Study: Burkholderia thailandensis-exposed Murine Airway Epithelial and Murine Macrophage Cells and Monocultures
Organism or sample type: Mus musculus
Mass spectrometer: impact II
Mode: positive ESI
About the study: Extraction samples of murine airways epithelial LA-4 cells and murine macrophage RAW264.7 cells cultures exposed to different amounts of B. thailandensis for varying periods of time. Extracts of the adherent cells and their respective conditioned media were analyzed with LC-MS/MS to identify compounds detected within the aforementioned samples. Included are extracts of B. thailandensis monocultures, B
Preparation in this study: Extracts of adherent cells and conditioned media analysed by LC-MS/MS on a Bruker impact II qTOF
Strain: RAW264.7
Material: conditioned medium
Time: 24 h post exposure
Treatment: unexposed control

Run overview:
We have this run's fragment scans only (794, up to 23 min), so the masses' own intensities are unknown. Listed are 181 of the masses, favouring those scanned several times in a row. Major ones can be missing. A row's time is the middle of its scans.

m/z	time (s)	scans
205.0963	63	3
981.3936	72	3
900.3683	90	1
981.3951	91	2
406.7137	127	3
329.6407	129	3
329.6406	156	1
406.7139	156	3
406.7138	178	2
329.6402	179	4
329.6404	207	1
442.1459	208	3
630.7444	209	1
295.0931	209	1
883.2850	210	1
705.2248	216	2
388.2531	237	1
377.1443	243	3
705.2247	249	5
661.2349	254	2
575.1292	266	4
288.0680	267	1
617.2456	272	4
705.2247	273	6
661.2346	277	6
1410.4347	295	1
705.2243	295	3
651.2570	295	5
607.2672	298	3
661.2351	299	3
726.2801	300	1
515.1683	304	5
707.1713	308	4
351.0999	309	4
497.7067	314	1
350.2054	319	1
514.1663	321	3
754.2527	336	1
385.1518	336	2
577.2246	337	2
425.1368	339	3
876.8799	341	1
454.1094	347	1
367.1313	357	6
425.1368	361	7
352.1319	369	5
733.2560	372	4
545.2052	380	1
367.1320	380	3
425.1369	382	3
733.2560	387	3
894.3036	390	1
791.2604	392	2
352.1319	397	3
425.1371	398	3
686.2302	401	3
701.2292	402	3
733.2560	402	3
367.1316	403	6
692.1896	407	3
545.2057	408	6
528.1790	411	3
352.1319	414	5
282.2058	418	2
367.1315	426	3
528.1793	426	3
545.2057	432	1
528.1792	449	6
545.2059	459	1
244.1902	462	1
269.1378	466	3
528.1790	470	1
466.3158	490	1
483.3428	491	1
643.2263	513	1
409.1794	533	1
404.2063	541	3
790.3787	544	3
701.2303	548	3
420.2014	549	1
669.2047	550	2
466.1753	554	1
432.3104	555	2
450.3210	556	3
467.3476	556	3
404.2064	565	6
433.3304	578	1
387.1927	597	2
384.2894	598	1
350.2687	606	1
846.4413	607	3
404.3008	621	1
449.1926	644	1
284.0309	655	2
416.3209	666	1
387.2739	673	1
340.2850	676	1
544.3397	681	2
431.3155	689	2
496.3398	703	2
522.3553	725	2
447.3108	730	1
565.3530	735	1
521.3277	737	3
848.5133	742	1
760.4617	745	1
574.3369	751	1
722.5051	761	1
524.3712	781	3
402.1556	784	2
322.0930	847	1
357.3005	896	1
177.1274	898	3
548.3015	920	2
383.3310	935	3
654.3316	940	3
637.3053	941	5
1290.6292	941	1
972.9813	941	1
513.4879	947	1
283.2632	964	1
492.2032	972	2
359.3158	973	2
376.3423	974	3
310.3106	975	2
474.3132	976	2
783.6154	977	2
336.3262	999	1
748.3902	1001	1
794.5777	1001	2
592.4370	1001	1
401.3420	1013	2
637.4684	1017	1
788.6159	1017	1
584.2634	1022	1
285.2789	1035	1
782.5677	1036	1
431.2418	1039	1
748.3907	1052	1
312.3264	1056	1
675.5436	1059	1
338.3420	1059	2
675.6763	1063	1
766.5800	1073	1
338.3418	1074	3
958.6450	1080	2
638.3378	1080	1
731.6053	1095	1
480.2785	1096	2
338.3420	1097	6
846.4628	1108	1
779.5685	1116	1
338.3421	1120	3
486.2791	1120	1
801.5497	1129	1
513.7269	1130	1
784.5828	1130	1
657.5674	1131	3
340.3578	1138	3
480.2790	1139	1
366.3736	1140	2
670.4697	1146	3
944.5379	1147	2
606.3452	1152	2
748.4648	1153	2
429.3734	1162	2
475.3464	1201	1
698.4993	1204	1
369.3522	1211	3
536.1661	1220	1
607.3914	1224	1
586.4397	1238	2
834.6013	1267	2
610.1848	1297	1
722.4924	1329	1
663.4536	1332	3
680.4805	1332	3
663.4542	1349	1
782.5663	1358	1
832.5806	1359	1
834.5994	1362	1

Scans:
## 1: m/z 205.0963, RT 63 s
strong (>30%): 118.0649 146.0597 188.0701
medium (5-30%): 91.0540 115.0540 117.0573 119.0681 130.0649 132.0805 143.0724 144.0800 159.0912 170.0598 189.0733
Neutral formula C11H12N2O2 ([M+H]+); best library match Tryptophan, SMILES c1(CC(N)C(=O)O)c[nH]c2ccccc12. Compound class: Organoheterocyclic compounds / Indoles and derivatives.
Peak assignments: 188.0701 C11H10NO2+ loss of NH3 | 170.0598 C11H8NO+ loss of H2O + NH3 | 159.0912 C10H11N2+ tryptophan immonium | 146.0597 C9H8NO+ loss of C2H5NO | 144.0800 C10H10N+ loss of CH3NO2 | 143.0724 C10H9N+• | 132.0805 C9H10N+ from *Cc1c[nH]c2ccccc12 | 130.0649 C9H8N+ indolylmethyl (quinolinium) | 118.0649 C8H8N+ from *c1c[nH]c2ccccc12 | 115.0540 C9H7+ loss of C2H6N2O2 | 91.0540 C7H7+

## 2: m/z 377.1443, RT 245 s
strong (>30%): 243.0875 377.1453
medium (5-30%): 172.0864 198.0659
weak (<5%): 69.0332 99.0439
C17H20N4O6, seen as [M+H]+. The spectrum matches Riboflavin, Cc1cc2nc3c(=O)[nH]c(=O)nc-3n(CC(O)C(O)C(O)CO)c2cc1C (MSI level 2).
Peak assignments: 377.1453 C17H21N4O6+ precursor | 198.0659 C11H8N3O+ | 172.0864 C10H10N3+ | 99.0439 C5H7O2+ | 69.0332 C4H5O+

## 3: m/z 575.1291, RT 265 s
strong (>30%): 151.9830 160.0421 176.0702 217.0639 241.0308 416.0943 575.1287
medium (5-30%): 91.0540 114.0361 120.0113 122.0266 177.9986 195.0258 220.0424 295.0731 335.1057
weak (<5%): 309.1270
[M+H]+ of C22H30N4O8S3; probably CC1(C)SC(C(NC(=O)Cc2ccccc2)C(=O)NC(CSSCC(N)C(=O)O)C(=O)O)NC1C(=O)O or a near isomer. Confidence 0.78. Likely class: Carboxylic acids and derivatives.
Peak assignments: 575.1287 C22H31N4O8S3+ precursor | 220.0424 C11H10NO2S+ | 176.0702 C10H10NO2+ | 160.0421 C6H10NO2S+ | 122.0266 C3H8NO2S+ | 120.0113 C3H6NO2S+ | 114.0361 C5H8NS+ | 91.0540 C7H7+

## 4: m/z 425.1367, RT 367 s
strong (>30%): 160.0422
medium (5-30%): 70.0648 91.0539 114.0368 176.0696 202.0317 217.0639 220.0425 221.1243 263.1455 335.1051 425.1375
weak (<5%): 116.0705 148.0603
Tentatively Furbucillin, CC(C)CC(OC(=O)c1ccco1)C(=O)NC1C(=O)N2C1SC(C)(C)C2C(=O)O or a related isomer (C19H24N2O7S, [M+H]+). A better scan would help confirm this. Confidence 0.64.
Peak assignments: 425.1375 C19H25N2O7S+ precursor | 335.1051 C16H19N2O4S+ loss of C3H6O3 | 263.1455 C16H23OS+ | 220.0425 C11H10NO2S+ | 202.0317 C11H8NOS+ | 176.0696 C10H10NO2+ | 160.0422 C6H10NO2S+ | 116.0705 C5H10NO2+ | 114.0368 C5H8NS+ | 91.0539 C7H7+ | 70.0648 C4H8N+

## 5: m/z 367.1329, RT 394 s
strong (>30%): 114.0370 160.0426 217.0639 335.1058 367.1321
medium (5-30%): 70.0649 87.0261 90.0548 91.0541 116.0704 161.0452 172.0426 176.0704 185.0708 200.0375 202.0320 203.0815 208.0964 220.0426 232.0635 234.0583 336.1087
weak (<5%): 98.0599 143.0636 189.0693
Tentatively COC(=O)C(NC(=O)Cc1ccccc1)C1NC(C(=O)O)C(C)(C)S1 (C17H22N2O5S, [M+H]+). Confidence 0.70. Likely class: Carboxylic acids and derivatives.
Peak assignments: 367.1321 C17H23N2O5S+ precursor | 335.1058 C16H19N2O4S+ loss of CH4O | 234.0583 C12H12NO2S+ | 232.0635 C9H14NO4S+ | 220.0426 C11H10NO2S+ | 208.0964 C11H14NO3+ | 203.0815 C11H11N2O2+ | 202.0320 C11H8NOS+ | 200.0375 C8H10NO3S+ | 185.0708 C11H9N2O+ | 176.0704 C10H10NO2+ | 172.0426 C7H10NO2S+ | 160.0426 C6H10NO2S+ | 143.0636 C6H11N2S+ | 116.0704 C5H10NO2+ | 114.0370 C5H8NS+ | 91.0541 C7H7+ | 90.0548 C3H8NO2+ | 87.0261 C4H7S+ | 70.0649 C4H8N+
Candidates for C17H22N2O5S [M+H]+, with the chance of each: COC(=O)C(NC(=O)Cc1ccccc1)C1NC(C(=O)O)C(C)(C)S1: 0.70 | other: 0.30

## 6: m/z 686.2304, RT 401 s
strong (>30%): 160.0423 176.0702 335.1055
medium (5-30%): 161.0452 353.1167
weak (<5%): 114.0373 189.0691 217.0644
[2M+NH4]+ of C16H18N2O4S; probably Penicillin G, CC1(C)SC2C(NC(=O)Cc3ccccc3)C(=O)N2C1C(=O)O or a near isomer. Confidence 0.82. Likely class: Peptidomimetics. Another ion of the same compound would help confirm this.
Peak assignments: 176.0702 C10H10NO2+ | 160.0423 C6H10NO2S+

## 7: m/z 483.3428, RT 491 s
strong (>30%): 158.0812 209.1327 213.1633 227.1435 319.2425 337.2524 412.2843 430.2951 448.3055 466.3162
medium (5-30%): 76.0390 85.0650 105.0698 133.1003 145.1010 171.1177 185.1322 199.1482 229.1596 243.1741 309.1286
Tentatively glycocholic acid, CC(CCC(=O)NCC(=O)O)C1CCC2C3C(O)CC4CC(O)CCC4(C)C3CC(O)C12C (C26H43NO6, [M+NH4]+). Confidence 0.68.
Peak assignments: 466.3162 C26H44NO6+ loss of NH3 | 448.3055 C26H42NO5+ loss of H2O + NH3 | 430.2951 C26H40NO4+ loss of 2 H2O + NH3 | 412.2843 C26H38NO3+ | 337.2524 C24H33O+ | 319.2425 C24H31+ | 243.1741 C17H23O+ | 229.1596 C16H21O+ | 227.1435 C16H19O+ | 213.1633 C16H21+ | 209.1327 C16H17+ | 199.1482 C15H19+ | 185.1322 C14H17+ | 171.1177 C13H15+ | 158.0812 C7H12NO3+ | 145.1010 C11H13+ | 133.1003 C10H13+ | 105.0698 C8H9+ | 85.0650 C5H9O+ | 76.0390 C2H6NO2+
Candidates for C26H43NO6 [M+NH4]+, with the chance of each: glycocholic acid, CC(CCC(=O)NCC(=O)O)C1CCC2C3C(O)CC4CC(O)CCC4(C)C3CC(O)C12C: 0.68 | glycohyocholic acid, CC(CCC(=O)NCC(=O)O)C1CCC2C3C(O)C(O)C4CC(O)CCC4(C)C3CCC12C: 0.05 | other: 0.27

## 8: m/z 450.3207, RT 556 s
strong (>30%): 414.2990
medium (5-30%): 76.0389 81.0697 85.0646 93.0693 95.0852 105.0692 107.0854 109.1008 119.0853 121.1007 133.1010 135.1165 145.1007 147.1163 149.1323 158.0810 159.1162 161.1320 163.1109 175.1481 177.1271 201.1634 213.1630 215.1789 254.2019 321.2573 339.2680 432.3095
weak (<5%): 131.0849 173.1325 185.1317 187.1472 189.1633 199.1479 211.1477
[M+H]+, C26H43NO5, CC(CCC(=O)NCC(=O)O)C1CCC2C3C(O)CC4CC(O)CCC4(C)C3CCC12C, Glycoursodeoxycholic acid [level 2] The spectrum does not separate it from glycodeoxycholic acid (CC(CCC(=O)NCC(=O)O)C1CCC2C3CCC4CC(O)CCC4(C)C3CC(O)C12C). (Steroids and steroid derivatives).
Peak assignments: 432.3095 C26H42NO4+ loss of H2O | 414.2990 C26H40NO3+ loss of 2 H2O | 339.2680 C24H35O+ | 321.2573 C24H33+ | 215.1789 C16H23+ | 213.1630 C16H21+ | 211.1477 C16H19+ | 201.1634 C15H21+ | 199.1479 C15H19+ | 189.1633 C14H21+ | 187.1472 C14H19+ | 185.1317 C14H17+ | 177.1271 C12H17O+ | 175.1481 C13H19+ | 173.1325 C13H17+ | 163.1109 C11H15O+ | 161.1320 C12H17+ | 159.1162 C12H15+ | 158.0810 C7H12NO3+ | 149.1323 C11H17+ | 147.1163 C11H15+ | 145.1007 C11H13+ | 135.1165 C10H15+ | 133.1010 C10H13+ | 121.1007 C9H13+ | 119.0853 C9H11+ | 109.1008 C8H13+ | 107.0854 C8H11+ | 105.0692 C8H9+ | 95.0852 C7H11+ | 93.0693 C7H9+ | 85.0646 C5H9O+ | 81.0697 C6H9+ | 76.0389 C2H6NO2+

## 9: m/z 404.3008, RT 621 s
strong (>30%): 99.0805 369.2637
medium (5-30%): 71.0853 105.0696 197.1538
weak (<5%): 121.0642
Tentatively Tricaproin (C6:0), CCCCCC(=O)OCC(COC(=O)CCCCC)OC(=O)CCCCC or a related isomer (C21H38O6, [M+NH4]+). Confidence 0.51.
Peak assignments: 369.2637 C21H37O5+ loss of H2O + NH3 | 197.1538 C12H21O2+ | 121.0642 C8H9O+ | 105.0696 C8H9+ | 99.0805 C6H11O+ | 71.0853 C5H11+

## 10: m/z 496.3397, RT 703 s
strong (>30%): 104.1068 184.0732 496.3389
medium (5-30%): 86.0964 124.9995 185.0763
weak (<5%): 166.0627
[M+H]+ of LPC 16:0, C24H50NO7P (rule-based lipid annotation).
Peak assignments: 496.3389 C24H51NO7P+ precursor | 184.0732 C5H15NO4P+ | 166.0627 C5H13NO3P+ | 124.9995 C2H6O4P+ | 104.1068 C5H14NO+ | 86.0964 C5H12N+

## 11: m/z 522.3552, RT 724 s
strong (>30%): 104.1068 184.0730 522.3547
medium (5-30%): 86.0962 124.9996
Level 3: LPC 18:1 | C26H52NO7P | [M+H]+. Double-bond position and branching are not determined.
Peak assignments: 522.3547 C26H53NO7P+ precursor | 184.0730 C5H15NO4P+ | 124.9996 C2H6O4P+ | 104.1068 C5H14NO+ | 86.0962 C5H12N+

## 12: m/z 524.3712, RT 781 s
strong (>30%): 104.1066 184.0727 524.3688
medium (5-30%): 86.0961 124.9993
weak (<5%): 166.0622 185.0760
[M+H]+ of LPC 18:0, C26H54NO7P (rule-based lipid annotation).
Peak assignments: 524.3688 C26H55NO7P+ precursor | 184.0727 C5H15NO4P+ | 124.9993 C2H6O4P+ | 104.1066 C5H14NO+ | 86.0961 C5H12N+

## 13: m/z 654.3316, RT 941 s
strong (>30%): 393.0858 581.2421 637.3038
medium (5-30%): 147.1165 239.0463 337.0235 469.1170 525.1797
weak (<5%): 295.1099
Tentatively CC(C)(C)c1ccc(OP2(=O)OCC3(CO2)COP(=O)(Oc2ccc(C(C)(C)C)cc2C(C)(C)C)OC3)c(C(C)(C)C)c1 (C33H50O8P2, [M+NH4]+). Confidence 0.66. Likely class: Organic phosphoric acids and derivatives.
Peak assignments: 637.3038 C33H51O8P2+ loss of NH3 | 581.2421 C29H43O8P2+ loss of C4H11N | 525.1797 C25H35O8P2+ | 469.1170 C21H27O8P2+ | 393.0858 C15H23O8P2+ | 239.0463 C11H12O4P+ | 147.1165 C11H15+
Candidates for C33H50O8P2 [M+NH4]+, with the chance of each: CC(C)(C)c1ccc(OP2(=O)OCC3(CO2)COP(=O)(Oc2ccc(C(C)(C)C)cc2C(C)(C)C)OC3)c(C(C)(C)C)c1: 0.66 | other: 0.34

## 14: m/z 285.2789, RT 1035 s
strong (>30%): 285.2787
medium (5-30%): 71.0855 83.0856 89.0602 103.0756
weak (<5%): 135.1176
Tentatively stearic acid, CCCCCCCCCCCCCCCCCC(=O)O or a related isomer (C18H36O2, [M+H]+). Confidence 0.64.
Peak assignments: 285.2787 C18H37O2+ precursor | 135.1176 C10H15+ | 103.0756 C5H11O2+ | 83.0856 C6H11+ | 71.0855 C5H11+
Candidates for C18H36O2 [M+H]+, with the chance of each: stearic acid, CCCCCCCCCCCCCCCCCC(=O)O: 0.34 | ethyl hexadecanoate, CCCCCCCCCCCCCCCC(=O)OCC: 0.10 | other: 0.56

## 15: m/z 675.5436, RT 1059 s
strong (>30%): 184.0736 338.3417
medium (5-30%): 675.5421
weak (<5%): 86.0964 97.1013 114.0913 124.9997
[M+H]+ of SM 32:1;O2, C37H75N2O6P (rule-based lipid annotation).
Peak assignments: 675.5421 C37H76N2O6P+ precursor | 338.3417 C22H44NO+ | 184.0736 C5H15NO4P+ | 124.9997 C2H6O4P+ | 97.1013 C7H13+

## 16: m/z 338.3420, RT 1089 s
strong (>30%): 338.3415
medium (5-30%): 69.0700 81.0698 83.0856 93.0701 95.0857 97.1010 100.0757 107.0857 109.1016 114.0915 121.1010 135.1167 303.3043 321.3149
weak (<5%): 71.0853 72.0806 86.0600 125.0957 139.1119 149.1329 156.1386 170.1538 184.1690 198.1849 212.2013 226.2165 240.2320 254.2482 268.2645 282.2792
C22H43NO, [M+H]+: FA 22:1 amide or an isomer (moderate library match).
Peak assignments: 338.3415 C22H44NO+ precursor | 321.3149 C22H41O+ loss of NH3 | 303.3043 C22H39+ loss of H2O + NH3 | 149.1329 C11H17+ | 135.1167 C10H15+ | 121.1010 C9H13+ | 114.0915 C6H12NO+ | 109.1016 C8H13+ | 107.0857 C8H11+ | 100.0757 C5H10NO+ | 97.1010 C7H13+ | 95.0857 C7H11+ | 93.0701 C7H9+ | 83.0856 C6H11+ | 81.0698 C6H9+ | 71.0853 C5H11+ | 69.0700 C5H9+

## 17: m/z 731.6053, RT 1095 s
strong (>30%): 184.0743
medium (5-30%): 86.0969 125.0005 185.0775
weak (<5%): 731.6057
Fragments are those of a sphingomyelin. Mass fits SM 36:1;O2, C41H83N2O6P, as [M+H]+.
Peak assignments: 731.6057 C41H84N2O6P+ precursor | 125.0005 C2H6O4P+ | 86.0969 C5H12N+

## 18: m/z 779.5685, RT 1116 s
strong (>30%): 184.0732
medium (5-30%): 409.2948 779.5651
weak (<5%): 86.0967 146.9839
Probably SM 39:6;O3, C44H79N2O7P, as [M+H]+. Confidence 0.81.
Peak assignments: 779.5651 C44H80N2O7P+ precursor | 184.0732 C5H15NO4P+

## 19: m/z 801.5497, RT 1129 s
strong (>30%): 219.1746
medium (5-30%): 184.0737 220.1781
Tentatively Irganox 3114, CC(C)(C)c1cc(Cn2c(=O)n(Cc3cc(C(C)(C)C)c(O)c(C(C)(C)C)c3)c(=O)n(Cc3cc(C(C)(C)C)c(O)c(C(C)(C)C)c3)c2=O)cc(C(C)(C)C)c1O (C48H69N3O6, [M+NH4]+). Confidence 0.52.
Peak assignments: 219.1746 C15H23O+
Candidates for C48H69N3O6 [M+NH4]+, with the chance of each: Irganox 3114, CC(C)(C)c1cc(Cn2c(=O)n(Cc3cc(C(C)(C)C)c(O)c(C(C)(C)C)c3)c(=O)n(Cc3cc(C(C)(C)C)c(O)c(C(C)(C)C)c3)c2=O)cc(C(C)(C)C)c1O: 0.52 | CC(C)(C)c1cc(Cn2c(=O)n(Cc3cc(C(C)(C)C)c(O)c(C(C)(C)C)c3)c(=O)n(Cc3ccc(C(C)(C)C)c(O)c3C(C)(C)C)c2=O)cc(C(C)(C)C)c1O: 0.06 | other: 0.42

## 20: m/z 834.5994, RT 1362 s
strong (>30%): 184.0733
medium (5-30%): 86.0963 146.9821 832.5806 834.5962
[M+H]+ of PC 40:6, C48H84NO8P. Confidence 0.97.
Peak assignments: 834.5962 C48H85NO8P+ precursor | 184.0733 C5H15NO4P+ | 86.0963 C5H12N+

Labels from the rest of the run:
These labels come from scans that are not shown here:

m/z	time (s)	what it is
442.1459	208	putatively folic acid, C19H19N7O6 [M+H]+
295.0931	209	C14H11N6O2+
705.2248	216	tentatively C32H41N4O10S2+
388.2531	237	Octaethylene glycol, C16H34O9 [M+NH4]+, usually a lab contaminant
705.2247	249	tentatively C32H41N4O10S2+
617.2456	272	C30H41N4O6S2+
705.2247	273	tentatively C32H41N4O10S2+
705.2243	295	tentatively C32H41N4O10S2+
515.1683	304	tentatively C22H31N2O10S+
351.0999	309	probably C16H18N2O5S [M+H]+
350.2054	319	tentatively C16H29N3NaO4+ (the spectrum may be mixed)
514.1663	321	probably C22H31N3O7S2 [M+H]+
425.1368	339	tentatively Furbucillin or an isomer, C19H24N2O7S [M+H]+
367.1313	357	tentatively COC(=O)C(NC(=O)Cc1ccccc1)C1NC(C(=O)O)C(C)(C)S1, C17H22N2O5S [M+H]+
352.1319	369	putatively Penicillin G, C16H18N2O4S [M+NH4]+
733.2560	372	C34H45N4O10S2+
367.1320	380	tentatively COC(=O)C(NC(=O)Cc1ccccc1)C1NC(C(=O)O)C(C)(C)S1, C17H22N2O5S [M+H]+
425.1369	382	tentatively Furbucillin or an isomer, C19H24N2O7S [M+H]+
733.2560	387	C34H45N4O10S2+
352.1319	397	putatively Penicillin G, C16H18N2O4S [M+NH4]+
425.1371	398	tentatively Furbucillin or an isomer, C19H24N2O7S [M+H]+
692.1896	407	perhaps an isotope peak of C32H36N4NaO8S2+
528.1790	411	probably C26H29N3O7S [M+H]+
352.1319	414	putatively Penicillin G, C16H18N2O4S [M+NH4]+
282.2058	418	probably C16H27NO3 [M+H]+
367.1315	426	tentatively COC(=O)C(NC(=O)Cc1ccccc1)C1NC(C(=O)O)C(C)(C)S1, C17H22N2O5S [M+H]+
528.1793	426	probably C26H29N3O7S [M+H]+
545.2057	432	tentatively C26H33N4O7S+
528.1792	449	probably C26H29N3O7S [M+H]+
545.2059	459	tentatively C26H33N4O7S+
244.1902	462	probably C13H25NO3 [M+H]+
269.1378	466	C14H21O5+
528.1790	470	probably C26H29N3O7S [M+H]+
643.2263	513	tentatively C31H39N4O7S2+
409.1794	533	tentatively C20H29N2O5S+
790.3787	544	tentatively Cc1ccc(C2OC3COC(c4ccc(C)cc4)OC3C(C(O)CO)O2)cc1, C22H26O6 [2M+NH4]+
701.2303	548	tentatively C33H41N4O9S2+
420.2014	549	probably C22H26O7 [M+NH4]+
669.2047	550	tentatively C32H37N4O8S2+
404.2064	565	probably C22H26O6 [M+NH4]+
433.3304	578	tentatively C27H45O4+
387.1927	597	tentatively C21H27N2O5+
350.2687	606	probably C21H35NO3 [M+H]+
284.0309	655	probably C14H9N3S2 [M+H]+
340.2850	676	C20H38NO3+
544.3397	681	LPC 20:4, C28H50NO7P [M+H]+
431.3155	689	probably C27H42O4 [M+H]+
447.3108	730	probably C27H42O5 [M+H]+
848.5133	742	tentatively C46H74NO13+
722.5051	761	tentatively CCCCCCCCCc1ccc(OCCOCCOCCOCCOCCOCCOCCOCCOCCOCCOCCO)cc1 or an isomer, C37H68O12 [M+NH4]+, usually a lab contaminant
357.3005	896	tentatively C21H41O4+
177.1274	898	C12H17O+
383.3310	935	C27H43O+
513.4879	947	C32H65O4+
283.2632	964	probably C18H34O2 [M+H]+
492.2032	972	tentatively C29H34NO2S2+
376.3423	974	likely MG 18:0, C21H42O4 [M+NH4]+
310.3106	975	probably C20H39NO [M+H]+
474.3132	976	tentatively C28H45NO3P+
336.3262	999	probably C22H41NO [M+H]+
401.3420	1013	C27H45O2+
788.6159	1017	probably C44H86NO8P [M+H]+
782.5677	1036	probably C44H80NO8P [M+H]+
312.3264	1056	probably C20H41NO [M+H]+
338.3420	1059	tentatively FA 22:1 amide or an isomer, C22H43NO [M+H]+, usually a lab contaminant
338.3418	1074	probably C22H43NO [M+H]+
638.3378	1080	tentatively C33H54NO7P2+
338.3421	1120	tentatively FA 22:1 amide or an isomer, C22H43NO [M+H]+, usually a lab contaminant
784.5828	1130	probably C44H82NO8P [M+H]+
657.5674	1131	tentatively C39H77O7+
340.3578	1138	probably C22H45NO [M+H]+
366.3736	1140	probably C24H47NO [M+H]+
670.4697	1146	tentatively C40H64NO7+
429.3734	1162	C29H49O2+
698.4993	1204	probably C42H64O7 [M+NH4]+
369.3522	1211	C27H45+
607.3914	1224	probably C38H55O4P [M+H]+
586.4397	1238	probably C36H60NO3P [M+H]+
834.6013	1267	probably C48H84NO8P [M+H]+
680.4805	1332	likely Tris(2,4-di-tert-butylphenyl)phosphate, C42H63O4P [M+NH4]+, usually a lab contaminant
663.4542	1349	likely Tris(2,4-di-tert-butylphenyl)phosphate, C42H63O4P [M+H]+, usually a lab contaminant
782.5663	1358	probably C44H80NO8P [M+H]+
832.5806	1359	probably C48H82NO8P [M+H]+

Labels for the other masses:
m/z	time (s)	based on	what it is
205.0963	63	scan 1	putatively Tryptophan, C11H12N2O2 [M+H]+
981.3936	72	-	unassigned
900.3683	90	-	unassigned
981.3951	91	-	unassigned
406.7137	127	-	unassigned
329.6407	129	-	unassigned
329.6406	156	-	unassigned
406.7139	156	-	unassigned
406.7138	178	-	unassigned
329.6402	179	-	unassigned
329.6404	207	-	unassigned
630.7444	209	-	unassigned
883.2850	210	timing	probably [2M+H]+ of the molecule that gives 442.1459 (putatively folic acid)
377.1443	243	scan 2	putatively Riboflavin, C17H20N4O6 [M+H]+
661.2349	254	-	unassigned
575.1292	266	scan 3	likely CC1(C)SC(C(NC(=O)Cc2ccccc2)C(=O)NC(CSSCC(N)C(=O)O)C(=O)O)NC1C(=O)O or an isomer, C22H30N4O8S3 [M+H]+
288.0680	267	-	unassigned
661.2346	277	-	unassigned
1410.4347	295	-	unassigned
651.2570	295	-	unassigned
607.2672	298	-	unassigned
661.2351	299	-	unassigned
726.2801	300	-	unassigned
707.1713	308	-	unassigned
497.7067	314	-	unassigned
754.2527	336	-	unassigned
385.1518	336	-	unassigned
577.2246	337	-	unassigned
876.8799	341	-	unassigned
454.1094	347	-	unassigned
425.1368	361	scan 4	tentatively Furbucillin or an isomer, C19H24N2O7S [M+H]+
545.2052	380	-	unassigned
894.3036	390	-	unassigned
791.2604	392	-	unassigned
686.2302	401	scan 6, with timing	probably [2M+NH4]+ of the molecule that gives 352.1319 (putatively Penicillin G)
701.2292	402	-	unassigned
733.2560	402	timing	probably [2M+H]+ of the molecule that gives 367.1316 (C17H22N2O5S)
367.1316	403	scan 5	tentatively COC(=O)C(NC(=O)Cc1ccccc1)C1NC(C(=O)O)C(C)(C)S1, C17H22N2O5S [M+H]+
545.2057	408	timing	probably [M+NH4]+ of the molecule that gives 528.1790 (C26H29N3O7S)
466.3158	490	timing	probably [M+H]+ of the molecule that gives 483.3428 (tentatively glycocholic acid)
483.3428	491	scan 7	tentatively glycocholic acid, C26H43NO6 [M+NH4]+
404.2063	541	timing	probably [M+NH4]+ of the molecule that gives 790.3787 (C22H26O6)
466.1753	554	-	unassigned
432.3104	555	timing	probably [M+H-H2O]+ of the molecule that gives 450.3210 (putatively Glycoursodeoxycholic acid or an isomer)
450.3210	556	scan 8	putatively Glycoursodeoxycholic acid or an isomer, C26H43NO5 [M+H]+
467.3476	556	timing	probably [M+NH4]+ of the molecule that gives 450.3210 (putatively Glycoursodeoxycholic acid or an isomer)
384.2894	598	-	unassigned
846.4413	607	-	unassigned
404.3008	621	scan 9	tentatively Tricaproin (C6:0) or an isomer, C21H38O6 [M+NH4]+, often an added standard
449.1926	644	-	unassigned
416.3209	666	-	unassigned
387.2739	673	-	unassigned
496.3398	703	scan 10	LPC 16:0, C24H50NO7P [M+H]+
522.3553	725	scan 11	LPC 18:1, C26H52NO7P [M+H]+
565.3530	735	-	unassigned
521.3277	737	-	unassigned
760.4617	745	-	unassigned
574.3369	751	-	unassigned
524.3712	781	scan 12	LPC 18:0, C26H54NO7P [M+H]+
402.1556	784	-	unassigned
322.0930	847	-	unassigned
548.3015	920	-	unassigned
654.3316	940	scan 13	tentatively CC(C)(C)c1ccc(OP2(=O)OCC3(CO2)COP(=O)(Oc2ccc(C(C)(C)C)cc2C(C)(C)C)OC3)c(C(C)(C)C)c1, C33H50O8P2 [M+NH4]+, usually a lab contaminant
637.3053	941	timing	probably [M+H]+ of the molecule that gives 654.3316 (C33H50O8P2), usually a lab contaminant
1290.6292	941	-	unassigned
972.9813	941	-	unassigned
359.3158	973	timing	probably [M+H]+ of the molecule that gives 376.3423 (likely MG 18:0)
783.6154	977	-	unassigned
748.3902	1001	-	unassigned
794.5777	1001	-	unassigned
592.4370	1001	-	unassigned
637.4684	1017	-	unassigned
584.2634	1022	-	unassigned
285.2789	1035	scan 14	tentatively stearic acid or an isomer, C18H36O2 [M+H]+
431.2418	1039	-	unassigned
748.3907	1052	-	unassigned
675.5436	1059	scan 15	SM 32:1;O2, C37H75N2O6P [M+H]+
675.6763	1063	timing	probably [2M+H]+ of the molecule that gives 338.3420 (tentatively FA 22:1 amide or an isomer), usually a lab contaminant
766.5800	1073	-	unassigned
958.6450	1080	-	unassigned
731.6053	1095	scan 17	SM 36:1;O2, C41H83N2O6P [M+H]+
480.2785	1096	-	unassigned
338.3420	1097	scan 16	tentatively FA 22:1 amide or an isomer, C22H43NO [M+H]+, usually a lab contaminant
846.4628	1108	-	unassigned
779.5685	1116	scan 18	likely SM 39:6;O3, C44H79N2O7P [M+H]+
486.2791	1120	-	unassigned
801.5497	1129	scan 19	tentatively Irganox 3114, C48H69N3O6 [M+NH4]+, usually a lab contaminant
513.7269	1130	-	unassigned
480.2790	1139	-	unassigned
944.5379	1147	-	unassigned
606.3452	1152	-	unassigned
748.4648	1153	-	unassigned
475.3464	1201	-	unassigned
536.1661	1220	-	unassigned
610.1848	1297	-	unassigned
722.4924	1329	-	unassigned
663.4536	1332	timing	probably [M+H]+ of the molecule that gives 680.4805 (likely Tris(2,4-di-tert-butylphenyl)phosphate), usually a lab contaminant
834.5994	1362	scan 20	PC 40:6, C48H84NO8P [M+H]+

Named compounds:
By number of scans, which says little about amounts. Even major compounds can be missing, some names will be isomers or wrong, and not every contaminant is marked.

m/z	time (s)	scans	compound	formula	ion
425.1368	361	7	tentatively Furbucillin or an isomer	C19H24N2O7S	[M+H]+
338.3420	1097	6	tentatively FA 22:1 amide or an isomer, usually a lab contaminant	C22H43NO	[M+H]+
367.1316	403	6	tentatively COC(=O)C(NC(=O)Cc1ccccc1)C1NC(C(=O)O)C(C)(C)S1	C17H22N2O5S	[M+H]+
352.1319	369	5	putatively Penicillin G	C16H18N2O4S	[M+NH4]+
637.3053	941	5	tentatively CC(C)(C)c1ccc(OP2(=O)OCC3(CO2)COP(=O)(Oc2ccc(C(C)(C)C)cc2C(C)(C)C)OC3)c(C(C)(C)C)c1, usually a lab contaminant	C33H50O8P2	probably [M+H]+
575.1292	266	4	likely CC1(C)SC(C(NC(=O)Cc2ccccc2)C(=O)NC(CSSCC(N)C(=O)O)C(=O)O)NC1C(=O)O or an isomer	C22H30N4O8S3	[M+H]+
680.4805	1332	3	likely Tris(2,4-di-tert-butylphenyl)phosphate, usually a lab contaminant	C42H63O4P	[M+NH4]+
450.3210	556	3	putatively Glycoursodeoxycholic acid or an isomer	C26H43NO5	[M+H]+
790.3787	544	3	tentatively Cc1ccc(C2OC3COC(c4ccc(C)cc4)OC3C(C(O)CO)O2)cc1	C22H26O6	[2M+NH4]+
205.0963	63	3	putatively Tryptophan	C11H12N2O2	[M+H]+
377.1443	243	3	putatively Riboflavin	C17H20N4O6	[M+H]+
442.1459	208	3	putatively folic acid	C19H19N7O6	[M+H]+
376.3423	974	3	likely MG 18:0	C21H42O4	[M+NH4]+
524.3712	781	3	LPC 18:0	C26H54NO7P	[M+H]+
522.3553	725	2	LPC 18:1	C26H52NO7P	[M+H]+
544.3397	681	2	LPC 20:4	C28H50NO7P	[M+H]+
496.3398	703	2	LPC 16:0	C24H50NO7P	[M+H]+
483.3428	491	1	tentatively glycocholic acid	C26H43NO6	[M+NH4]+
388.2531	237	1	Octaethylene glycol, usually a lab contaminant	C16H34O9	[M+NH4]+
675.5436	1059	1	SM 32:1;O2	C37H75N2O6P	[M+H]+
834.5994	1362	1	PC 40:6	C48H84NO8P	[M+H]+
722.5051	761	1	tentatively CCCCCCCCCc1ccc(OCCOCCOCCOCCOCCOCCOCCOCCOCCOCCOCCO)cc1 or an isomer, usually a lab contaminant	C37H68O12	[M+NH4]+
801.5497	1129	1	tentatively Irganox 3114, usually a lab contaminant	C48H69N3O6	[M+NH4]+
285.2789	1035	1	tentatively stearic acid or an isomer	C18H36O2	[M+H]+
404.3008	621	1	tentatively Tricaproin (C6:0) or an isomer, often an added standard	C21H38O6	[M+NH4]+
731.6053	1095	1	SM 36:1;O2	C41H83N2O6P	[M+H]+
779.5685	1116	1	likely SM 39:6;O3	C44H79N2O7P	[M+H]+